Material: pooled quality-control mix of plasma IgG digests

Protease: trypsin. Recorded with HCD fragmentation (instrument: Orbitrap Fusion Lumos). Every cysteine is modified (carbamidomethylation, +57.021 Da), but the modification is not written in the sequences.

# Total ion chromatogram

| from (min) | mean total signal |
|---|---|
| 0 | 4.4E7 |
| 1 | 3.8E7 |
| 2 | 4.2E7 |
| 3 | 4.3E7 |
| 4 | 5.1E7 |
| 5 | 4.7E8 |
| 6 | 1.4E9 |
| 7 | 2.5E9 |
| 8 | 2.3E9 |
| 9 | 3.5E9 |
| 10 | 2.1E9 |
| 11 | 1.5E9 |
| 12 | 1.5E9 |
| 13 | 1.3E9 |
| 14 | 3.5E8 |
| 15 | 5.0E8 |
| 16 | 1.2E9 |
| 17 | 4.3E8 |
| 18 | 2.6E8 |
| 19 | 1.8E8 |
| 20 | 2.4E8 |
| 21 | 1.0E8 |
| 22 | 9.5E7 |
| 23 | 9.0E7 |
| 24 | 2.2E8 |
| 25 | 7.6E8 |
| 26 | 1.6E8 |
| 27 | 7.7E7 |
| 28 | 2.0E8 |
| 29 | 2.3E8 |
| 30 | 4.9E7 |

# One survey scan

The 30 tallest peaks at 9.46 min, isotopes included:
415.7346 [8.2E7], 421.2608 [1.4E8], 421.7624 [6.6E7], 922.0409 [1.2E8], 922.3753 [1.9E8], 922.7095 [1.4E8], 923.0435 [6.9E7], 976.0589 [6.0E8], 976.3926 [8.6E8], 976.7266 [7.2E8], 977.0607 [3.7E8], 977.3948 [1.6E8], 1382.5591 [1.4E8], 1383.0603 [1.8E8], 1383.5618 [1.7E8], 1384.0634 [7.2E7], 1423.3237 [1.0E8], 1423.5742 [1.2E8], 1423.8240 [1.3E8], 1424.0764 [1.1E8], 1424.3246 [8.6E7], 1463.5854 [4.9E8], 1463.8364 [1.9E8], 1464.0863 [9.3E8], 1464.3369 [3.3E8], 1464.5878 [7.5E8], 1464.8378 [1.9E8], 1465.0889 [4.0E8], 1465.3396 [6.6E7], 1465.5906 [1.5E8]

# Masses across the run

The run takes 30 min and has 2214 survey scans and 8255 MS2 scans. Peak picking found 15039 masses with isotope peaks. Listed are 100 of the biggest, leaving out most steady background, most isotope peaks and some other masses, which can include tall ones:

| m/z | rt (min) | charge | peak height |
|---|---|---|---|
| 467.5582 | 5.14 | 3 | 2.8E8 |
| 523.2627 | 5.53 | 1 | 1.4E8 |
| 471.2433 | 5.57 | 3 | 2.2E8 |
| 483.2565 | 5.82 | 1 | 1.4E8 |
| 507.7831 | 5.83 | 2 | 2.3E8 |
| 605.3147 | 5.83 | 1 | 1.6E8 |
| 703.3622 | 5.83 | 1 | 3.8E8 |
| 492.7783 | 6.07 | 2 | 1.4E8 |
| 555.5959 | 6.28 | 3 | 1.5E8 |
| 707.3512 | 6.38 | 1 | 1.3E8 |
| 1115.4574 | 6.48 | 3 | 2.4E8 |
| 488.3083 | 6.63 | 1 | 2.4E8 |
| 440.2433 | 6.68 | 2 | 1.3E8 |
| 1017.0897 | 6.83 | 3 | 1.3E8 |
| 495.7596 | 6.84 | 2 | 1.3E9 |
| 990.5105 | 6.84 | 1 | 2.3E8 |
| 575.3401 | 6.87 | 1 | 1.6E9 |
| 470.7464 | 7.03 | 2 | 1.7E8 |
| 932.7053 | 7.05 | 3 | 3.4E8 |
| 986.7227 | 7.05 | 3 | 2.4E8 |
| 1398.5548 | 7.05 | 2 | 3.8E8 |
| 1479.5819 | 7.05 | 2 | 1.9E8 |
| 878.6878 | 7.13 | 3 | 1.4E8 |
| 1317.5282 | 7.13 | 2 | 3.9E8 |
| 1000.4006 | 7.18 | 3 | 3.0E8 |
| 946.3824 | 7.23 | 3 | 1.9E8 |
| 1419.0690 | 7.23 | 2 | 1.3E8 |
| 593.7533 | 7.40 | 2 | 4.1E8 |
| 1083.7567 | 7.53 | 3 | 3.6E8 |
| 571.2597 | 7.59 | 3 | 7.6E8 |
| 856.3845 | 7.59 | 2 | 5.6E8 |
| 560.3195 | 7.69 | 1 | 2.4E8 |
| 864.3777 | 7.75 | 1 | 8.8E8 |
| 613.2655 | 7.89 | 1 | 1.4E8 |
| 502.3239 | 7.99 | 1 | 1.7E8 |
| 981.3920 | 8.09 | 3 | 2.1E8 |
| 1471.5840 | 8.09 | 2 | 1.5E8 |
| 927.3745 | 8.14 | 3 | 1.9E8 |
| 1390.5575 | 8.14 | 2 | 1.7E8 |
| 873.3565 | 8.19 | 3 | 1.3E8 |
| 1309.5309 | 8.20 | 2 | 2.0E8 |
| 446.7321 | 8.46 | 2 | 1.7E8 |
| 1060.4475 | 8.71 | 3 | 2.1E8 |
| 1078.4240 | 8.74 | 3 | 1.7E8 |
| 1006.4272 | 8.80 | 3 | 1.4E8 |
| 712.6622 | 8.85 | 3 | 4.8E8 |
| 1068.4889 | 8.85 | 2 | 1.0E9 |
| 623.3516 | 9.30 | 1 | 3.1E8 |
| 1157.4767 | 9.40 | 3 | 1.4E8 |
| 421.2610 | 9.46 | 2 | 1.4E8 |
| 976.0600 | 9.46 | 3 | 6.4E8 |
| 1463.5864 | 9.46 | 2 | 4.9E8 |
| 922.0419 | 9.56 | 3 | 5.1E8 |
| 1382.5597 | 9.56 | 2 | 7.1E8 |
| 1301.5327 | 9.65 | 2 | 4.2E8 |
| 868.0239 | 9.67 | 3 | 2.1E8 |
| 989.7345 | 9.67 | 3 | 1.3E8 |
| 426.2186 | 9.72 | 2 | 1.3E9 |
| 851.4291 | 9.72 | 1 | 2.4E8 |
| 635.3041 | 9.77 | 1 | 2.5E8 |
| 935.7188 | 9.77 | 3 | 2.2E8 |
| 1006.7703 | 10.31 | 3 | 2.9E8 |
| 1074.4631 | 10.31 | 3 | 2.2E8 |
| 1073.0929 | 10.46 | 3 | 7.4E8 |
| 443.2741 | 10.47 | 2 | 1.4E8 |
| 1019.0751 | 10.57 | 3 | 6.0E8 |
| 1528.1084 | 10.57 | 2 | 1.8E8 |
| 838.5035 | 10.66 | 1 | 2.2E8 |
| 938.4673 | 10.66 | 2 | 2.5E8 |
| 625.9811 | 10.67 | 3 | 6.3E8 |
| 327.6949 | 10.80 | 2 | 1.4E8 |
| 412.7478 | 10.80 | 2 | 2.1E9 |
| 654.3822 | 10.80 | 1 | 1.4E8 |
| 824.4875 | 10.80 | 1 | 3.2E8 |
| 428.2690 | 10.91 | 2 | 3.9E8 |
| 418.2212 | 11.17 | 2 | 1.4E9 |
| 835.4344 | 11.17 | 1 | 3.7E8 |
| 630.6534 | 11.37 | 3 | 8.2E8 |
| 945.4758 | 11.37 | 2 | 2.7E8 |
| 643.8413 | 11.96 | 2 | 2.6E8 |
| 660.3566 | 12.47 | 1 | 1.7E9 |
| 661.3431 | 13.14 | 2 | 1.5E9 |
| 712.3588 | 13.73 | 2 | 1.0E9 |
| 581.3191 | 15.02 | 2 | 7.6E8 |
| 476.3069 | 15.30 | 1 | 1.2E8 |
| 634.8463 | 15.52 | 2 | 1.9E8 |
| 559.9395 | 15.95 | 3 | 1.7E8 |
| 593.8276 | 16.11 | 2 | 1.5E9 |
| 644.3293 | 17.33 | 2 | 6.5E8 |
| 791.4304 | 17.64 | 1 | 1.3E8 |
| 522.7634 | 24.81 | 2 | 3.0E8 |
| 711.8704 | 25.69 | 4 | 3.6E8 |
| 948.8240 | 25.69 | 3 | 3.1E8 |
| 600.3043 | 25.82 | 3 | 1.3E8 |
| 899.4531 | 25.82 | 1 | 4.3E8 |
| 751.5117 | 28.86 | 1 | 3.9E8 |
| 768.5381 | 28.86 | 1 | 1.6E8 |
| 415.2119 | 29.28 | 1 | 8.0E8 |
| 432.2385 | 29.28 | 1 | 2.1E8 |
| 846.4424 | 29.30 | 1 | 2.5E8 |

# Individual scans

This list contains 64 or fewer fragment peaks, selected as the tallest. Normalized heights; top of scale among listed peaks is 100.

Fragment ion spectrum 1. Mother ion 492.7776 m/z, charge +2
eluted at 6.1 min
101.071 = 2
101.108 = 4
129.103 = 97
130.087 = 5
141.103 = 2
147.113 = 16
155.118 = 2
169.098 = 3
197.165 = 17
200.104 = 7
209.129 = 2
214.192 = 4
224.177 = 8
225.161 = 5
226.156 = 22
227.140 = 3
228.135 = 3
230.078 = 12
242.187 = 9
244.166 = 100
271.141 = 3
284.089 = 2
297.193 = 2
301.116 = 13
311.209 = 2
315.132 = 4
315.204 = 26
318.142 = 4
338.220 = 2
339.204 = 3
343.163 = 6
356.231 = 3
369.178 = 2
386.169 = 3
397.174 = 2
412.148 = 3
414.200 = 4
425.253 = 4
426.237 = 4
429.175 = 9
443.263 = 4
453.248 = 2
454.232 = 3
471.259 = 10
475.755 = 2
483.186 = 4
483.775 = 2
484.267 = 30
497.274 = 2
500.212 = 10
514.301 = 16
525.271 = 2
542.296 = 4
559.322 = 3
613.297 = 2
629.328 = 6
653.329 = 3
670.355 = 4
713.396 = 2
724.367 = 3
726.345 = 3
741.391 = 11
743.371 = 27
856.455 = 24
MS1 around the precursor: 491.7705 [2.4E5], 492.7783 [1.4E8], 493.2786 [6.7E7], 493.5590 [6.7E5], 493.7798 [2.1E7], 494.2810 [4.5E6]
Peaks accounted for:
ion	m/z
y1	147.11
y2	244.17
y3	315.20
y4	443.26
y5	514.30
y6	629.33
y7	743.37
y8	856.46
b2	242.19
b3	356.23
b4	471.26
b5	542.30
b6	670.36
b7	741.39
y1-H2O	129.10
y1-NH3	130.09
y2-H2O	226.16
y2-NH3	227.14
y3-H2O	297.19
y4-H2O	425.25
y4-NH3	426.24
y5-NH3	497.27
y7-NH3	726.35
b2-H2O	224.18
b2-NH3	225.16
b3-H2O	338.22
b3-NH3	339.20
b4-H2O	453.25
b4-NH3	454.23
b5-NH3	525.27
b6-NH3	653.33
b7-NH3	724.37
a1	101.11
a2	214.19
a7	713.40
precursor-H2O^2+	483.78
precursor-NH3^2+	484.27
int(AP-CO)	141.10
int(AP)	169.10
int(AQ)	200.10
int(LN)	228.14
int(ND)	230.08
int(AQA)	271.14
int(NDA)	301.12
int(DAQ)	315.13
int(LND)	343.16
int(DAQA)	386.17
int(LNDA)	414.20
int(NDAQ)	429.18
imm Q	101.07
Top candidate: KLNDAQAPK [99%]
Source protein: Immunoglobulin G-binding protein A (spa, P38507, Staphylococcus aureus), a common contaminant

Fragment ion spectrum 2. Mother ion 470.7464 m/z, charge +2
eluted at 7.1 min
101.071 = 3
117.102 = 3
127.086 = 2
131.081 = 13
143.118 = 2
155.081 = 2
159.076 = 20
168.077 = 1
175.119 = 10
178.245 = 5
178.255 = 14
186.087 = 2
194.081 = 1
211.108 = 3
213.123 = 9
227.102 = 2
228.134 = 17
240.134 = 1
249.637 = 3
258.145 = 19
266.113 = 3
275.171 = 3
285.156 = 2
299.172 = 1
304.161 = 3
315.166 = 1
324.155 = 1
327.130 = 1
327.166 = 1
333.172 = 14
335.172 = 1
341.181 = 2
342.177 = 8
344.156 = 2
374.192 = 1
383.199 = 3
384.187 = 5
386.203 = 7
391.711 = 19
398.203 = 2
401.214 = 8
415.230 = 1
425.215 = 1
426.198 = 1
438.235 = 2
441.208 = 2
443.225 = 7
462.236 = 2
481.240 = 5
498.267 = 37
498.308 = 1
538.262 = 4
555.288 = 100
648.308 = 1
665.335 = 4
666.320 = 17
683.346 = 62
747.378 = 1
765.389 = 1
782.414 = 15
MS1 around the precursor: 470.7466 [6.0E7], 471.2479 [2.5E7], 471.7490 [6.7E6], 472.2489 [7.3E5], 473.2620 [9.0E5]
Peaks accounted for:
ion	m/z
y1	175.12
y2	304.16
y3	401.21
y4	498.27
y4^2+	249.64
y5	555.29
y6	683.35
y6^2+	342.18
y7	782.41
y7^2+	391.71
b2	159.08
b3	258.15
b4	386.20
b5	443.23
y3-NH3	384.19
y4-NH3	481.24
y5-NH3	538.26
y6-H2O	665.34
y6-NH3	666.32
y6-H2O^2+	333.17
y7-NH3	765.39
b3-H2O	240.13
b5-H2O	425.22
b5-NH3	426.20
a2	131.08
a5	415.23
precursor-NH3^2+	462.24
int(GP-CO)	127.09
int(GP)	155.08
int(QG)	186.09
int(PE)	227.10
int(VQ)	228.13
int(VQG)	285.16
int(AVQ)	299.17
int(PPE)	324.16
imm Q	101.07
Top candidate: SAVQGPPER [99%]
Source protein: Immunoglobulin heavy constant alpha 1 (IGHA1, P01876) (or a close relative)

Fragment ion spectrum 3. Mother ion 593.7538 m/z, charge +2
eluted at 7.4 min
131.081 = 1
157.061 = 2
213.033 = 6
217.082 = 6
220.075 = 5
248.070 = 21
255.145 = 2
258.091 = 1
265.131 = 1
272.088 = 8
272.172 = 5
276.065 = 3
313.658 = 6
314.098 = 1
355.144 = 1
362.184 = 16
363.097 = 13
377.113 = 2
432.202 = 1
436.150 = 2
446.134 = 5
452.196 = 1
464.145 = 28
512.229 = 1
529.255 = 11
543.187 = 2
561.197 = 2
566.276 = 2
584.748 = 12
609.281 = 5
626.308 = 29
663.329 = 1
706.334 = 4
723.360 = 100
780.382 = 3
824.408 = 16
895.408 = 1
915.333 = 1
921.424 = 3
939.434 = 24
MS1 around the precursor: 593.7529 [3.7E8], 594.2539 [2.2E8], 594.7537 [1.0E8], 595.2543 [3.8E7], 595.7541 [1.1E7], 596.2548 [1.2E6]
Peaks accounted for:
ion	m/z
y2	272.17
y3	432.20
y4	529.26
y5	626.31
y5^2+	313.66
y6	723.36
y6^2+	362.18
y7	824.41
y8	939.43
b2	248.07
b3	363.10
b4	464.15
b5	561.20
b8	915.33
y2-NH3	255.15
y4-NH3	512.23
y5-NH3	609.28
y6-NH3	706.33
y8-H2O	921.42
b4-H2O	446.13
b5-H2O	543.19
a2	220.08
a4	436.15
precursor-H2O^2+	584.75
int(DT)	217.08
int(PC)	258.09
int(CD)	276.07
int(PPC)	355.14
int(CDT)	377.11
int(PPPC)	452.20
Top candidate: SCDTPPPCPR [99%]
Source protein: Immunoglobulin heavy constant gamma 3 (IGHG3, P01860)

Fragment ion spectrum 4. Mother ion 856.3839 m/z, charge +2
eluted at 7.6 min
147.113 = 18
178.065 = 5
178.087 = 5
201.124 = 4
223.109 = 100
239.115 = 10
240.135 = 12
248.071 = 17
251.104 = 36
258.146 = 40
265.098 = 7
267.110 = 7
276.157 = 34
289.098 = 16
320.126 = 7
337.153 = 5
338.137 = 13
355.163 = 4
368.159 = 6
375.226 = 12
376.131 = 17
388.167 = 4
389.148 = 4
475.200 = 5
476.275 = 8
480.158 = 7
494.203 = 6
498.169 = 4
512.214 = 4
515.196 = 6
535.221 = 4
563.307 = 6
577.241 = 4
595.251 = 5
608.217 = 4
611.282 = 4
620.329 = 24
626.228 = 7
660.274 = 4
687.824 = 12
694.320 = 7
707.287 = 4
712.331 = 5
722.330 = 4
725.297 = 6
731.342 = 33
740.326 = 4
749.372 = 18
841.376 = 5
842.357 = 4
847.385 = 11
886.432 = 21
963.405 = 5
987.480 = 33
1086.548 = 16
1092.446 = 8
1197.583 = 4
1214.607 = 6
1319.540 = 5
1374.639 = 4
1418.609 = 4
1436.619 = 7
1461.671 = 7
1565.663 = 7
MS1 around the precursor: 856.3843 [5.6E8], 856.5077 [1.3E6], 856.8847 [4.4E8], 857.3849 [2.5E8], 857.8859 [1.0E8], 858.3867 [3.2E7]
Peaks accounted for:
ion	m/z
y1	147.11
y2	276.16
y3	375.23
y4	476.28
y5	563.31
y6	620.33
y7	749.37
y8	886.43
y9	987.48
y10	1086.55
y11	1214.61
y12	1374.64
y12^2+	687.82
y13	1461.67
y13^2+	731.34
b2	251.10
b3	338.14
b4	498.17
b5	626.23
b6	725.30
b8	963.41
b9	1092.45
b13	1436.62
b14	1565.66
y2-H2O	258.15
y11-NH3	1197.58
y13-H2O^2+	722.33
b3-H2O	320.13
b4-H2O	480.16
b5-H2O	608.22
b6-H2O	707.29
b12-H2O	1319.54
b12-H2O^2+	660.27
b13-H2O	1418.61
a2	223.11
precursor-H2O^2+	847.39
int(VT)	201.12
int(TH)	239.12
int(SC)	248.07
int(HE)	267.11
int(CQ)	289.10
int(THE)	368.16
int(SCQ)	376.13
int(CQV)	388.17
int(SCQV)	475.20
Top candidate: SYSCQVTHEGSTVEK [99%]
Source protein: Immunoglobulin lambda-1 light chain (P0DOX8) (or a close relative)

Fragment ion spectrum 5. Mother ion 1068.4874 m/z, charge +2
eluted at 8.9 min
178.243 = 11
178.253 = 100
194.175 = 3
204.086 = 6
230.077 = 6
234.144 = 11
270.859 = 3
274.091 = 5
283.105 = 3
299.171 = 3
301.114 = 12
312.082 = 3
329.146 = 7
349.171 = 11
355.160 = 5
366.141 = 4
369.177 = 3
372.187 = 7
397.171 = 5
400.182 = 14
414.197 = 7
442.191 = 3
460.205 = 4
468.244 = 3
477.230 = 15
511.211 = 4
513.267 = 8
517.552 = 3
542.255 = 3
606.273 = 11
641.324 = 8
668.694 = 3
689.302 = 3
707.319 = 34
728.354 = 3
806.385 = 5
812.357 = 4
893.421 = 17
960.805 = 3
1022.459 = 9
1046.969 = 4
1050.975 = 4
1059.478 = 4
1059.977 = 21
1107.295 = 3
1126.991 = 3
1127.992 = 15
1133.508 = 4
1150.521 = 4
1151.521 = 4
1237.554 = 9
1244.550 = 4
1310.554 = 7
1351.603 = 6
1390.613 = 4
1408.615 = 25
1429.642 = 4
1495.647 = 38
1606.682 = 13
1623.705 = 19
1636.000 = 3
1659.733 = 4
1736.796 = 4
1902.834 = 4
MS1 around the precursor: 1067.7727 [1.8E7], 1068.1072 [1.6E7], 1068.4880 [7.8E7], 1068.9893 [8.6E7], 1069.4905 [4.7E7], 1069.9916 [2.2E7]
Peaks accounted for:
ion	m/z
y2	234.14
y3	349.17
y4	477.23
y5	606.27
y6	707.32
y7	806.39
y8	893.42
y9	1022.46
y10	1150.52
y11	1237.55
y12	1351.60
y13	1408.62
y14	1495.65
y15	1623.71
y15^2+	812.36
y16	1736.80
b3	329.15
b4	400.18
b5	513.27
b6	641.32
b7	728.35
b14	1429.64
b16	1659.73
b18	1902.83
y4-NH3	460.21
y13-H2O	1390.61
y15-NH3	1606.68
a4	372.19
precursor-H2O^2+	1059.48
precursor-NH3^2+	1059.98
int(DN)	230.08
int(NAL)	299.17
int(DNA)	301.11
int(DNAL)	414.20
y10 isotope	1151.52
Top candidate: VDNALQSGNSQESVTEQDSK [99%]
Source protein: Immunoglobulin kappa light chain (P0DOX7) (or a close relative)

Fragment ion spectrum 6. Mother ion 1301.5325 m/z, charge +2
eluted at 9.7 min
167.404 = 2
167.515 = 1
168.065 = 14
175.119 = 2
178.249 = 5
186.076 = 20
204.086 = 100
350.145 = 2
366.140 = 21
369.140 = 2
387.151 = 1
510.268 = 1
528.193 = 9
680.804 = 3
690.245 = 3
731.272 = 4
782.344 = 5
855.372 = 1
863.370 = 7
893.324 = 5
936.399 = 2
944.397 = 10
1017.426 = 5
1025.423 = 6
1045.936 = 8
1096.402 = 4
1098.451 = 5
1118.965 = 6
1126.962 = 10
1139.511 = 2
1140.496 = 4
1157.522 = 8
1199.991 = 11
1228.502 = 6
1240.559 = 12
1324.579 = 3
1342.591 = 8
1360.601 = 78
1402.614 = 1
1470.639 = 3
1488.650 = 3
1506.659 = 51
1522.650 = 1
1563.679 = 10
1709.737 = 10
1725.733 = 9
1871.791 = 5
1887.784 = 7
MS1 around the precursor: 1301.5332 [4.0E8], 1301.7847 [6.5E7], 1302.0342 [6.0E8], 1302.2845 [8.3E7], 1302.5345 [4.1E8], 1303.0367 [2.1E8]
Peaks accounted for:
ion	m/z
y1	175.12
y4	510.27
b3	387.15
b3-H2O	369.14
HexNAc-2H2O oxonium	168.07
HexNAc-H2O oxonium	186.08
HexNAc oxonium	204.09
HexHexNAc oxonium	366.14
Hex2HexNAc oxonium	528.19
Y1^2+	680.80
Y2^2+	782.34
Y2+Fuc^2+	855.37
Y3^2+	863.37
Y4^2+	944.40
Y5^2+	1025.42
Y0	1157.52
Y1	1360.60
Y1+Fuc	1506.66
Y2	1563.68
Y2+Fuc	1709.74
Y3	1725.73
Y4	1887.78
Top candidate: EEQFN(HexNAc4Hex3Fuc1)STFR [90%]
Source protein: Immunoglobulin heavy constant gamma 2 (IGHG2, P01859)

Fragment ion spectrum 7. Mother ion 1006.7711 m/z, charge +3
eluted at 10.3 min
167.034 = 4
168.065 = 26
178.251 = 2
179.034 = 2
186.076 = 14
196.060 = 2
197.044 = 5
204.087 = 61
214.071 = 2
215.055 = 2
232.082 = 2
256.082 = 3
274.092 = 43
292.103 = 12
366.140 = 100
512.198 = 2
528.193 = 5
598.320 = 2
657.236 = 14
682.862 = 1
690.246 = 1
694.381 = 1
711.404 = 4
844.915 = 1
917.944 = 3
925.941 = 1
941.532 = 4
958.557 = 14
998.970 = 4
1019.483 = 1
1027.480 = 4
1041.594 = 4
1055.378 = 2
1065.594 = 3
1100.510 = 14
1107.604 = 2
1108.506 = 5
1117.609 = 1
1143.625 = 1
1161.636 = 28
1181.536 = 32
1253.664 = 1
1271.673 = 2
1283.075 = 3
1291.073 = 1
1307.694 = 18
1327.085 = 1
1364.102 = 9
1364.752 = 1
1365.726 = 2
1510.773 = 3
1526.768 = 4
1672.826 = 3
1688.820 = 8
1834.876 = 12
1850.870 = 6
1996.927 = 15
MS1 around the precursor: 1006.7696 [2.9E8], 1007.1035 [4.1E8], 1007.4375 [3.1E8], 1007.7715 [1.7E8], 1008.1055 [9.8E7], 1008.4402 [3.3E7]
Peaks accounted for:
ion	m/z
b6	598.32
b7	711.40
b7-NH3	694.38
HexNAc-2H2O oxonium	168.07
HexNAc-H2O oxonium	186.08
HexNAc oxonium	204.09
NeuAc-H2O oxonium	274.09
NeuAc oxonium	292.10
HexHexNAc oxonium	366.14
HexHexNAcFuc oxonium	512.20
Hex2HexNAc oxonium	528.19
HexHexNAcNeuAc oxonium	657.24
Y2^2+	682.86
Y4^2+	844.92
Y5^2+	925.94
Y0	958.56
Y1	1161.64
Y1+Fuc	1307.69
Y2+Fuc	1510.77
Y3	1526.77
Y4	1688.82
Y5	1850.87
Top candidate: TPLTAN(HexNAc4Hex5Fuc1NeuAc1)ITK [90%]
Source protein: Immunoglobulin alpha-2 heavy chain (P0DOX2) (or a close relative)

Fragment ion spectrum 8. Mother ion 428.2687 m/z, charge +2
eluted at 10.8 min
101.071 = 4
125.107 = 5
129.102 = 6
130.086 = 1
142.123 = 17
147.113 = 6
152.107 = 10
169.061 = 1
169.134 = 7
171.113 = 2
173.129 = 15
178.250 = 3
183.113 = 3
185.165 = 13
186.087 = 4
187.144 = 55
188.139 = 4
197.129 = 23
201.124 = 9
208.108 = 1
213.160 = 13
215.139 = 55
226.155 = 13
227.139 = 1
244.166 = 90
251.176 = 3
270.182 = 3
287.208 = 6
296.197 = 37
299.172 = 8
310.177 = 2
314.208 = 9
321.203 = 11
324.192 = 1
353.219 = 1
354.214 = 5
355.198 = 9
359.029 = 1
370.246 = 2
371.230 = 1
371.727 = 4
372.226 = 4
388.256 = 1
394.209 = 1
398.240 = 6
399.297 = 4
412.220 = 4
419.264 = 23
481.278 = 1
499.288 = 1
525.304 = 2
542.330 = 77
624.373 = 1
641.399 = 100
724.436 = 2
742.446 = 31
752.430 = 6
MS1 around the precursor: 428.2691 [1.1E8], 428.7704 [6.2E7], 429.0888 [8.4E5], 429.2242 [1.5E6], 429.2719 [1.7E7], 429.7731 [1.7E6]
Peaks accounted for:
ion	m/z
y1	147.11
y2	244.17
b2	186.09
b3	299.17
b5	499.29
y1-H2O	129.10
y1-NH3	130.09
y2-H2O	226.16
y2-NH3	227.14
y5-H2O^2+	270.18
b2-NH3	169.06
b5-H2O	481.28
a1	101.07
precursor-H2O^2+	419.26
Top candidate: QGLTVLPK [85%]
Source protein: Isoform 3 of Nuclear pore complex protein Nup153 (NUP153, P49790-3)

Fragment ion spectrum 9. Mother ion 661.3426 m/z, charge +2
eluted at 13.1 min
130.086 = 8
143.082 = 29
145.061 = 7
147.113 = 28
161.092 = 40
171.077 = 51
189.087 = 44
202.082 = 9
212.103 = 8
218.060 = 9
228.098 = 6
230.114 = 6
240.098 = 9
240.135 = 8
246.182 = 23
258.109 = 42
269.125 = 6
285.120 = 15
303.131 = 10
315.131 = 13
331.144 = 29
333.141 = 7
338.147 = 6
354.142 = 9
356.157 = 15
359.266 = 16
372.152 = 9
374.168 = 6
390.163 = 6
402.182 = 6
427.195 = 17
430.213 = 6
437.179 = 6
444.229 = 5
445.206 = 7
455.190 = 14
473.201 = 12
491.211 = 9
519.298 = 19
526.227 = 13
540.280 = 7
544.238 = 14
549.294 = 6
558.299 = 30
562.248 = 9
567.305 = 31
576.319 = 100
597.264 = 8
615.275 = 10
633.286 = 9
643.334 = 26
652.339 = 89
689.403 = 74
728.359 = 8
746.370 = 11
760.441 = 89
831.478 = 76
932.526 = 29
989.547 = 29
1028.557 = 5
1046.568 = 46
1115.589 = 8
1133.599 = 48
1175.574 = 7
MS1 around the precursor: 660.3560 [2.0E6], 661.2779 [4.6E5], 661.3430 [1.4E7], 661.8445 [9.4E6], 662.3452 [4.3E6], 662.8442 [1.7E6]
Peaks accounted for:
ion	m/z
y1	147.11
y2	246.18
y3	359.27
y4	519.30
y5	576.32
y6	689.40
y7	760.44
y8	831.48
y9	932.53
y10	989.55
y11	1046.57
y12	1133.60
y12^2+	567.31
b2	189.09
b4	333.14
b5	390.16
b6	491.21
b7	562.25
b8	633.29
b9	746.37
b13	1175.57
y1-NH3	130.09
y11-H2O	1028.56
y12-H2O	1115.59
y12-H2O^2+	558.30
b2-H2O	171.08
b3-H2O	258.11
b4-H2O	315.13
b5-H2O	372.15
b6-H2O	473.20
b7-H2O	544.24
b8-H2O	615.28
b9-H2O	728.36
a2	161.09
precursor-H2O^2+	652.34
int(AA)	143.08
int(SG)	145.06
int(SGG)	202.08
int(GTA-H2O)	212.10
int(GC)	218.06
int(GTA)	230.11
int(TSGG)	303.13
int(LGC)	331.14
int(ALGC)	402.18
int(GCLV)	430.21
int(LGCL)	444.23
Top candidate: STSGGTAALGCLVK [99%]
Source protein: Immunoglobulin gamma-1 heavy chain (P0DOX5) (or a close relative)

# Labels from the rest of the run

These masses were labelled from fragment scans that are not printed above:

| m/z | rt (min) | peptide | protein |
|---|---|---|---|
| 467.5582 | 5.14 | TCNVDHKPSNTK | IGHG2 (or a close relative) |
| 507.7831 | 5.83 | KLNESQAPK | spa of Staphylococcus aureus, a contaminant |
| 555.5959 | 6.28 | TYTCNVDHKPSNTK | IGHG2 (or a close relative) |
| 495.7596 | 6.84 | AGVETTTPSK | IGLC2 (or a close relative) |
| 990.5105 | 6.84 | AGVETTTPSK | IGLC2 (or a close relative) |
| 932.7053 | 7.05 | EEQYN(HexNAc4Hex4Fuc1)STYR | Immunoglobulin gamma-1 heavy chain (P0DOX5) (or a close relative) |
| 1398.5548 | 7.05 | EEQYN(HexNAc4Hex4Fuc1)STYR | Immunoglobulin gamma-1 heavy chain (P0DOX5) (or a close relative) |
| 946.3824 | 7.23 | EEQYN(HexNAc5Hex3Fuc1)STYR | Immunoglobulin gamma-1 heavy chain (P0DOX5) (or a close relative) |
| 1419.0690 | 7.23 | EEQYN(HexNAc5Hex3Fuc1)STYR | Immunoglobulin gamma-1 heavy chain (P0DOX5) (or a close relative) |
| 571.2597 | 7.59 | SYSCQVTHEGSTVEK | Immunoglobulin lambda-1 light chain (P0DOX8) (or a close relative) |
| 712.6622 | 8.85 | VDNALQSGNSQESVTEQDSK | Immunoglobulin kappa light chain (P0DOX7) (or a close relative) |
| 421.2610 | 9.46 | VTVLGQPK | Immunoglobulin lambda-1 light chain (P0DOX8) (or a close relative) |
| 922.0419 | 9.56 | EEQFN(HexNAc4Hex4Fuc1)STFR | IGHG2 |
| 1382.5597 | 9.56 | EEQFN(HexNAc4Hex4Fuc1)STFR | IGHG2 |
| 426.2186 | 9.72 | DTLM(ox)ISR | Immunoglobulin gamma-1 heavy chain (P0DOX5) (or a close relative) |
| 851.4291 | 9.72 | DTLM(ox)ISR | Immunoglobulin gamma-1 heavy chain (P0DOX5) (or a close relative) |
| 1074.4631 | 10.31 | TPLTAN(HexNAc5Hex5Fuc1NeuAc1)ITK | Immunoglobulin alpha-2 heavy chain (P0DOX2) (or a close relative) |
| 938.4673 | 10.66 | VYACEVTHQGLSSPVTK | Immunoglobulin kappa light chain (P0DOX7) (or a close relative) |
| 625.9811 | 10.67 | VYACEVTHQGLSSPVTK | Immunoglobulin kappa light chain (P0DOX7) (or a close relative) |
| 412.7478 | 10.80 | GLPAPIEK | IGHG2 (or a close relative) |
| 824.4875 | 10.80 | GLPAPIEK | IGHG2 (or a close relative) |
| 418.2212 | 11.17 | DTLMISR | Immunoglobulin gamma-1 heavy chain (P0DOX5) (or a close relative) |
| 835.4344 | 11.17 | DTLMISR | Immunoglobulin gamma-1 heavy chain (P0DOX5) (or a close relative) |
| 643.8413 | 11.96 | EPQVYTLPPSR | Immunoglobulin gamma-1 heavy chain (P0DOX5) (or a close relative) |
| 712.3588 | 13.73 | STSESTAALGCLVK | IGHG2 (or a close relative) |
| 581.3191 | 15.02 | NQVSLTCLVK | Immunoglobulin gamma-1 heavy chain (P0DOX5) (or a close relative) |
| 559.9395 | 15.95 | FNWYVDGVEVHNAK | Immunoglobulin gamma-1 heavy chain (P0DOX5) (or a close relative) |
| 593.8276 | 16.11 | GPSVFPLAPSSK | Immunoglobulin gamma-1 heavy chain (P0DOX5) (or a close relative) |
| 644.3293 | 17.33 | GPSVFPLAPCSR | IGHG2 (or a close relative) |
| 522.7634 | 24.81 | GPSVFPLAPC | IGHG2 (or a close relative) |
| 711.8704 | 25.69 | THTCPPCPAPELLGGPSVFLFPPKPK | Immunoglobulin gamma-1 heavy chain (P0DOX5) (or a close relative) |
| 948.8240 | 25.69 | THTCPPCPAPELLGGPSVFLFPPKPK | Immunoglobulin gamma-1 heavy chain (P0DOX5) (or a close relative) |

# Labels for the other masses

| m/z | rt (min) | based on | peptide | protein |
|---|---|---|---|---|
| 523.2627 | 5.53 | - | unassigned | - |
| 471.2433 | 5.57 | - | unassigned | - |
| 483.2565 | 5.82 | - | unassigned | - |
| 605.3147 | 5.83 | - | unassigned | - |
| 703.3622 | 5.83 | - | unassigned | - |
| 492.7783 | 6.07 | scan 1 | KLNDAQAPK | spa of Staphylococcus aureus, a contaminant |
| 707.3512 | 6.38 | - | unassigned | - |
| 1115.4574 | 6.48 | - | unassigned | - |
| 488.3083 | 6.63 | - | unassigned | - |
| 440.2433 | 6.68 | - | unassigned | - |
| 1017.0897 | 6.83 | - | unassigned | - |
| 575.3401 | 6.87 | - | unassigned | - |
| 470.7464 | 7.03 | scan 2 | SAVQGPPER | IGHA1 (or a close relative) |
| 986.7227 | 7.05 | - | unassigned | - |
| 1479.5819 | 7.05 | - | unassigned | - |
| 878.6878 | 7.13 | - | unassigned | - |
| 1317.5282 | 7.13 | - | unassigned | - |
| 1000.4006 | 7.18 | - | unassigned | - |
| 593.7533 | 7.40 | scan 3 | SCDTPPPCPR | IGHG3 |
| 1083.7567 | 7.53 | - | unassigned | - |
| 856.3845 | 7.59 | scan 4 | SYSCQVTHEGSTVEK | Immunoglobulin lambda-1 light chain (P0DOX8) (or a close relative) |
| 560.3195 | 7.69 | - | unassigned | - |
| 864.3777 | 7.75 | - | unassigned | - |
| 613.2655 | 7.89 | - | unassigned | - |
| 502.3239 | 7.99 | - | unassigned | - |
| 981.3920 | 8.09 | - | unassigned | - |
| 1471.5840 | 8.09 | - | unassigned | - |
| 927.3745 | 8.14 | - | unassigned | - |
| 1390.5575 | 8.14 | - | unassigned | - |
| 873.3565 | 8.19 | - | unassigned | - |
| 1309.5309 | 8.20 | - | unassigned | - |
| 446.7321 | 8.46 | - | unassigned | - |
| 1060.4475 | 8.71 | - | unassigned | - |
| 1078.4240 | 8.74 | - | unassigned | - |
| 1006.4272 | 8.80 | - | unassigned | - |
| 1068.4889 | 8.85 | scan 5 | VDNALQSGNSQESVTEQDSK | Immunoglobulin kappa light chain (P0DOX7) (or a close relative) |
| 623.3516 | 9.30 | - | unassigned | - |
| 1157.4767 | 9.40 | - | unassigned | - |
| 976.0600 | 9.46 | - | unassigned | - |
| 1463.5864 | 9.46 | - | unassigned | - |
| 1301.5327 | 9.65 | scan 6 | EEQFN(HexNAc4Hex3Fuc1)STFR | IGHG2 |
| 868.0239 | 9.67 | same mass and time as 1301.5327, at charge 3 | EEQFN(HexNAc4Hex3Fuc1)STFR | IGHG2 |
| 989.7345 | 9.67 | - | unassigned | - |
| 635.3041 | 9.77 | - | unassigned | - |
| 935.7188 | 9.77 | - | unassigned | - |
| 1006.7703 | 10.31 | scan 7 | TPLTAN(HexNAc4Hex5Fuc1NeuAc1)ITK | Immunoglobulin alpha-2 heavy chain (P0DOX2) (or a close relative) |
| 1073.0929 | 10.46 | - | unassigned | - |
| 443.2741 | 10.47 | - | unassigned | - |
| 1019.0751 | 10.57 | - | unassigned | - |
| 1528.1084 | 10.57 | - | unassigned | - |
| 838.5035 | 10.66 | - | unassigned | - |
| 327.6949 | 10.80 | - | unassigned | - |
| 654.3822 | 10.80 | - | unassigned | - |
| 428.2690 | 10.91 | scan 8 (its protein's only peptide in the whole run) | QGLTVLPK | NUP153 (rests on one peptide) |
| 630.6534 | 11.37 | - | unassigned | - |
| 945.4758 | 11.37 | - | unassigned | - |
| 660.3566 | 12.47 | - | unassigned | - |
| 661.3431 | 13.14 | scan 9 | STSGGTAALGCLVK | Immunoglobulin gamma-1 heavy chain (P0DOX5) (or a close relative) |
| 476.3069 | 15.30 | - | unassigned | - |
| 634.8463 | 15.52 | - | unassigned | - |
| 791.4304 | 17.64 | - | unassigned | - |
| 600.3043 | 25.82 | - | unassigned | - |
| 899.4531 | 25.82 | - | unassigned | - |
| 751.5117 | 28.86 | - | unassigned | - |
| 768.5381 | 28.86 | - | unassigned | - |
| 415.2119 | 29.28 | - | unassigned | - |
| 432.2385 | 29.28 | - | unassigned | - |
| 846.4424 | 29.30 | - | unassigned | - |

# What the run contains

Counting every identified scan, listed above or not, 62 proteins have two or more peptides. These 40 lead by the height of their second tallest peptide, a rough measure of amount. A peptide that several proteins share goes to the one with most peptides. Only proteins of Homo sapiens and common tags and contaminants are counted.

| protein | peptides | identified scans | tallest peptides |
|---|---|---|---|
| Immunoglobulin gamma-1 heavy chain (P0DOX5) | 60 | 186 | 1.6E9 1.5E9 1.5E9 |
| Immunoglobulin heavy constant gamma 2 (IGHG2, P01859) | 28 | 124 | 2.1E9 1.0E9 7.4E8 |
| Immunoglobulin kappa light chain (P0DOX7) | 31 | 70 | 1.0E9 1.0E9 6.3E8 |
| Immunoglobulin lambda-1 light chain (P0DOX8) (or a close relative) | 14 | 50 | 7.6E8 2.8E8 1.4E8 |
| Immunoglobulin alpha-2 heavy chain (P0DOX2) | 22 | 61 | 2.9E8 2.7E8 5.8E7 |
| Immunoglobulin heavy constant alpha 1 (IGHA1, P01876) | 11 | 40 | 3.2E8 1.7E8 1.2E8 |
| Trypsin (P00761, Sus scrofa), a common contaminant | 13 | 37 | 3.3E8 1.7E8 1.2E8 |
| Immunoglobulin heavy constant gamma 3 (IGHG3, P01860) | 7 | 18 | 4.1E8 1.5E8 1.4E7 |
| Immunoglobulin G-binding protein A (spa, P38507, Staphylococcus aureus), a common contaminant | 20 | 44 | 2.3E8 1.4E8 1.1E8 |
| Immunoglobulin heavy constant mu (IGHM, P01871) | 20 | 115 | 1.0E8 9.6E7 7.8E7 |
| Immunoglobulin G-binding protein G (spg, P06654, Streptococcus sp.), a common contaminant | 7 | 10 | 9.2E7 8.3E7 1.0E7 |
| Immunoglobulin heavy constant gamma 4 (IGHG4, P01861) | 4 | 24 | 1.9E8 8.2E7 6.4E6 |
| Immunoglobulin lambda constant 2 (IGLC2, P0DOY2) (or a close relative) | 3 | 28 | 1.3E9 4.2E7 2.6E6 |
| Immunoglobulin kappa variable 3-20 (IGKV3-20, P01619) | 7 | 18 | 3.9E7 3.5E7 5.8E6 |
| Immunoglobulin kappa variable 1-27 (IGKV1-27, A0A075B6S5) (or a close relative) | 5 | 9 | 3.9E7 2.8E7 4.6E6 |
| Immunoglobulin kappa variable 3D-11 (IGKV3D-11, A0A0A0MRZ8) (or a close relative) | 3 | 8 | 4.4E7 1.8E7 4.6E5 |
| Immunoglobulin lambda variable 3-27 (IGLV3-27, P01718) (or a close relative) | 3 | 6 | 8.9E7 1.6E7 4.2E6 |
| Immunoglobulin J chain (JCHAIN, P01591) | 6 | 12 | 5.0E7 1.5E7 1.4E7 |
| Immunoglobulin heavy variable 5-10-1 (IGHV5-10-1, A0A0J9YXX1) | 5 | 6 | 1.1E8 1.5E7 3.2E6 |
| Fibronectin (FN1, P02751) | 45 | 81 | 1.4E7 1.3E7 7.9E6 |
| Immunoglobulin lambda variable 1-51 (IGLV1-51, P01701) | 3 | 6 | 3.7E7 1.3E7 1.7E6 |
| Immunoglobulin heavy variable 3-7 (IGHV3-7, P01780) | 5 | 10 | 2.9E7 1.2E7 7.3E6 |
| Immunoglobulin kappa variable 2D-29 (IGKV2D-29, A0A075B6S2) (or a close relative) | 2 | 4 | 1.4E8 1.1E7 |
| Immunoglobulin lambda variable 1-47 (IGLV1-47, P01700) | 4 | 6 | 1.6E7 1.0E7 9.6E6 |
| Complement C1q subcomponent subunit C (C1QC, P02747) | 5 | 9 | 2.0E7 9.7E6 6.9E6 |
| Albumin (ALB, P02768) | 22 | 40 | 1.5E7 8.9E6 8.2E6 |
| C4b-binding protein alpha chain (C4BPA, P04003) | 15 | 25 | 9.8E6 8.4E6 8.3E6 |
| Complement C1q subcomponent subunit A (C1QA, P02745) | 2 | 3 | 1.4E7 7.6E6 |
| CD5 antigen-like (CD5L, O43866) | 5 | 9 | 9.7E6 7.2E6 3.5E6 |
| Immunoglobulin heavy variable 4-31 (IGHV4-31, P0DP07) (or a close relative) | 3 | 8 | 2.6E7 7.0E6 3.0E6 |
| Immunoglobulin lambda variable 7-46 (IGLV7-46, A0A075B6I9) (or a close relative) | 2 | 4 | 1.9E7 6.9E6 |
| Immunoglobulin heavy variable 3-72 (IGHV3-72, A0A0B4J1Y9) | 2 | 3 | 1.4E7 4.9E6 |
| Immunoglobulin heavy variable 6-1 (IGHV6-1, A0A0B4J1U7) | 2 | 6 | 5.7E6 4.3E6 |
| Immunoglobulin kappa variable 3D-15 (IGKV3D-15, A0A087WSY6) | 4 | 7 | 7.6E6 4.2E6 2.4E6 |
| Immunoglobulin heavy variable 3-53 (IGHV3-53, P01767) (or a close relative) | 2 | 4 | 1.0E7 3.9E6 |
| Clusterin (CLU, P10909) | 6 | 8 | 2.4E7 3.3E6 2.2E6 |
| Immunoglobulin heavy variable 1-18 (IGHV1-18, A0A0C4DH31) | 3 | 3 | 6.2E6 3.2E6 7.2E5 |
| Histone H2A type 1-A (H2AC1, Q96QV6) (or a close relative) | 3 | 5 | 4.2E6 3.1E6 2.4E6 |
| Immunoglobulin mu heavy chain (P0DOX6) | 2 | 9 | 8.2E6 2.9E6 |
| Immunoglobulin kappa variable 4-1 (IGKV4-1, P06312) | 5 | 13 | 1.2E7 2.8E6 2.7E6 |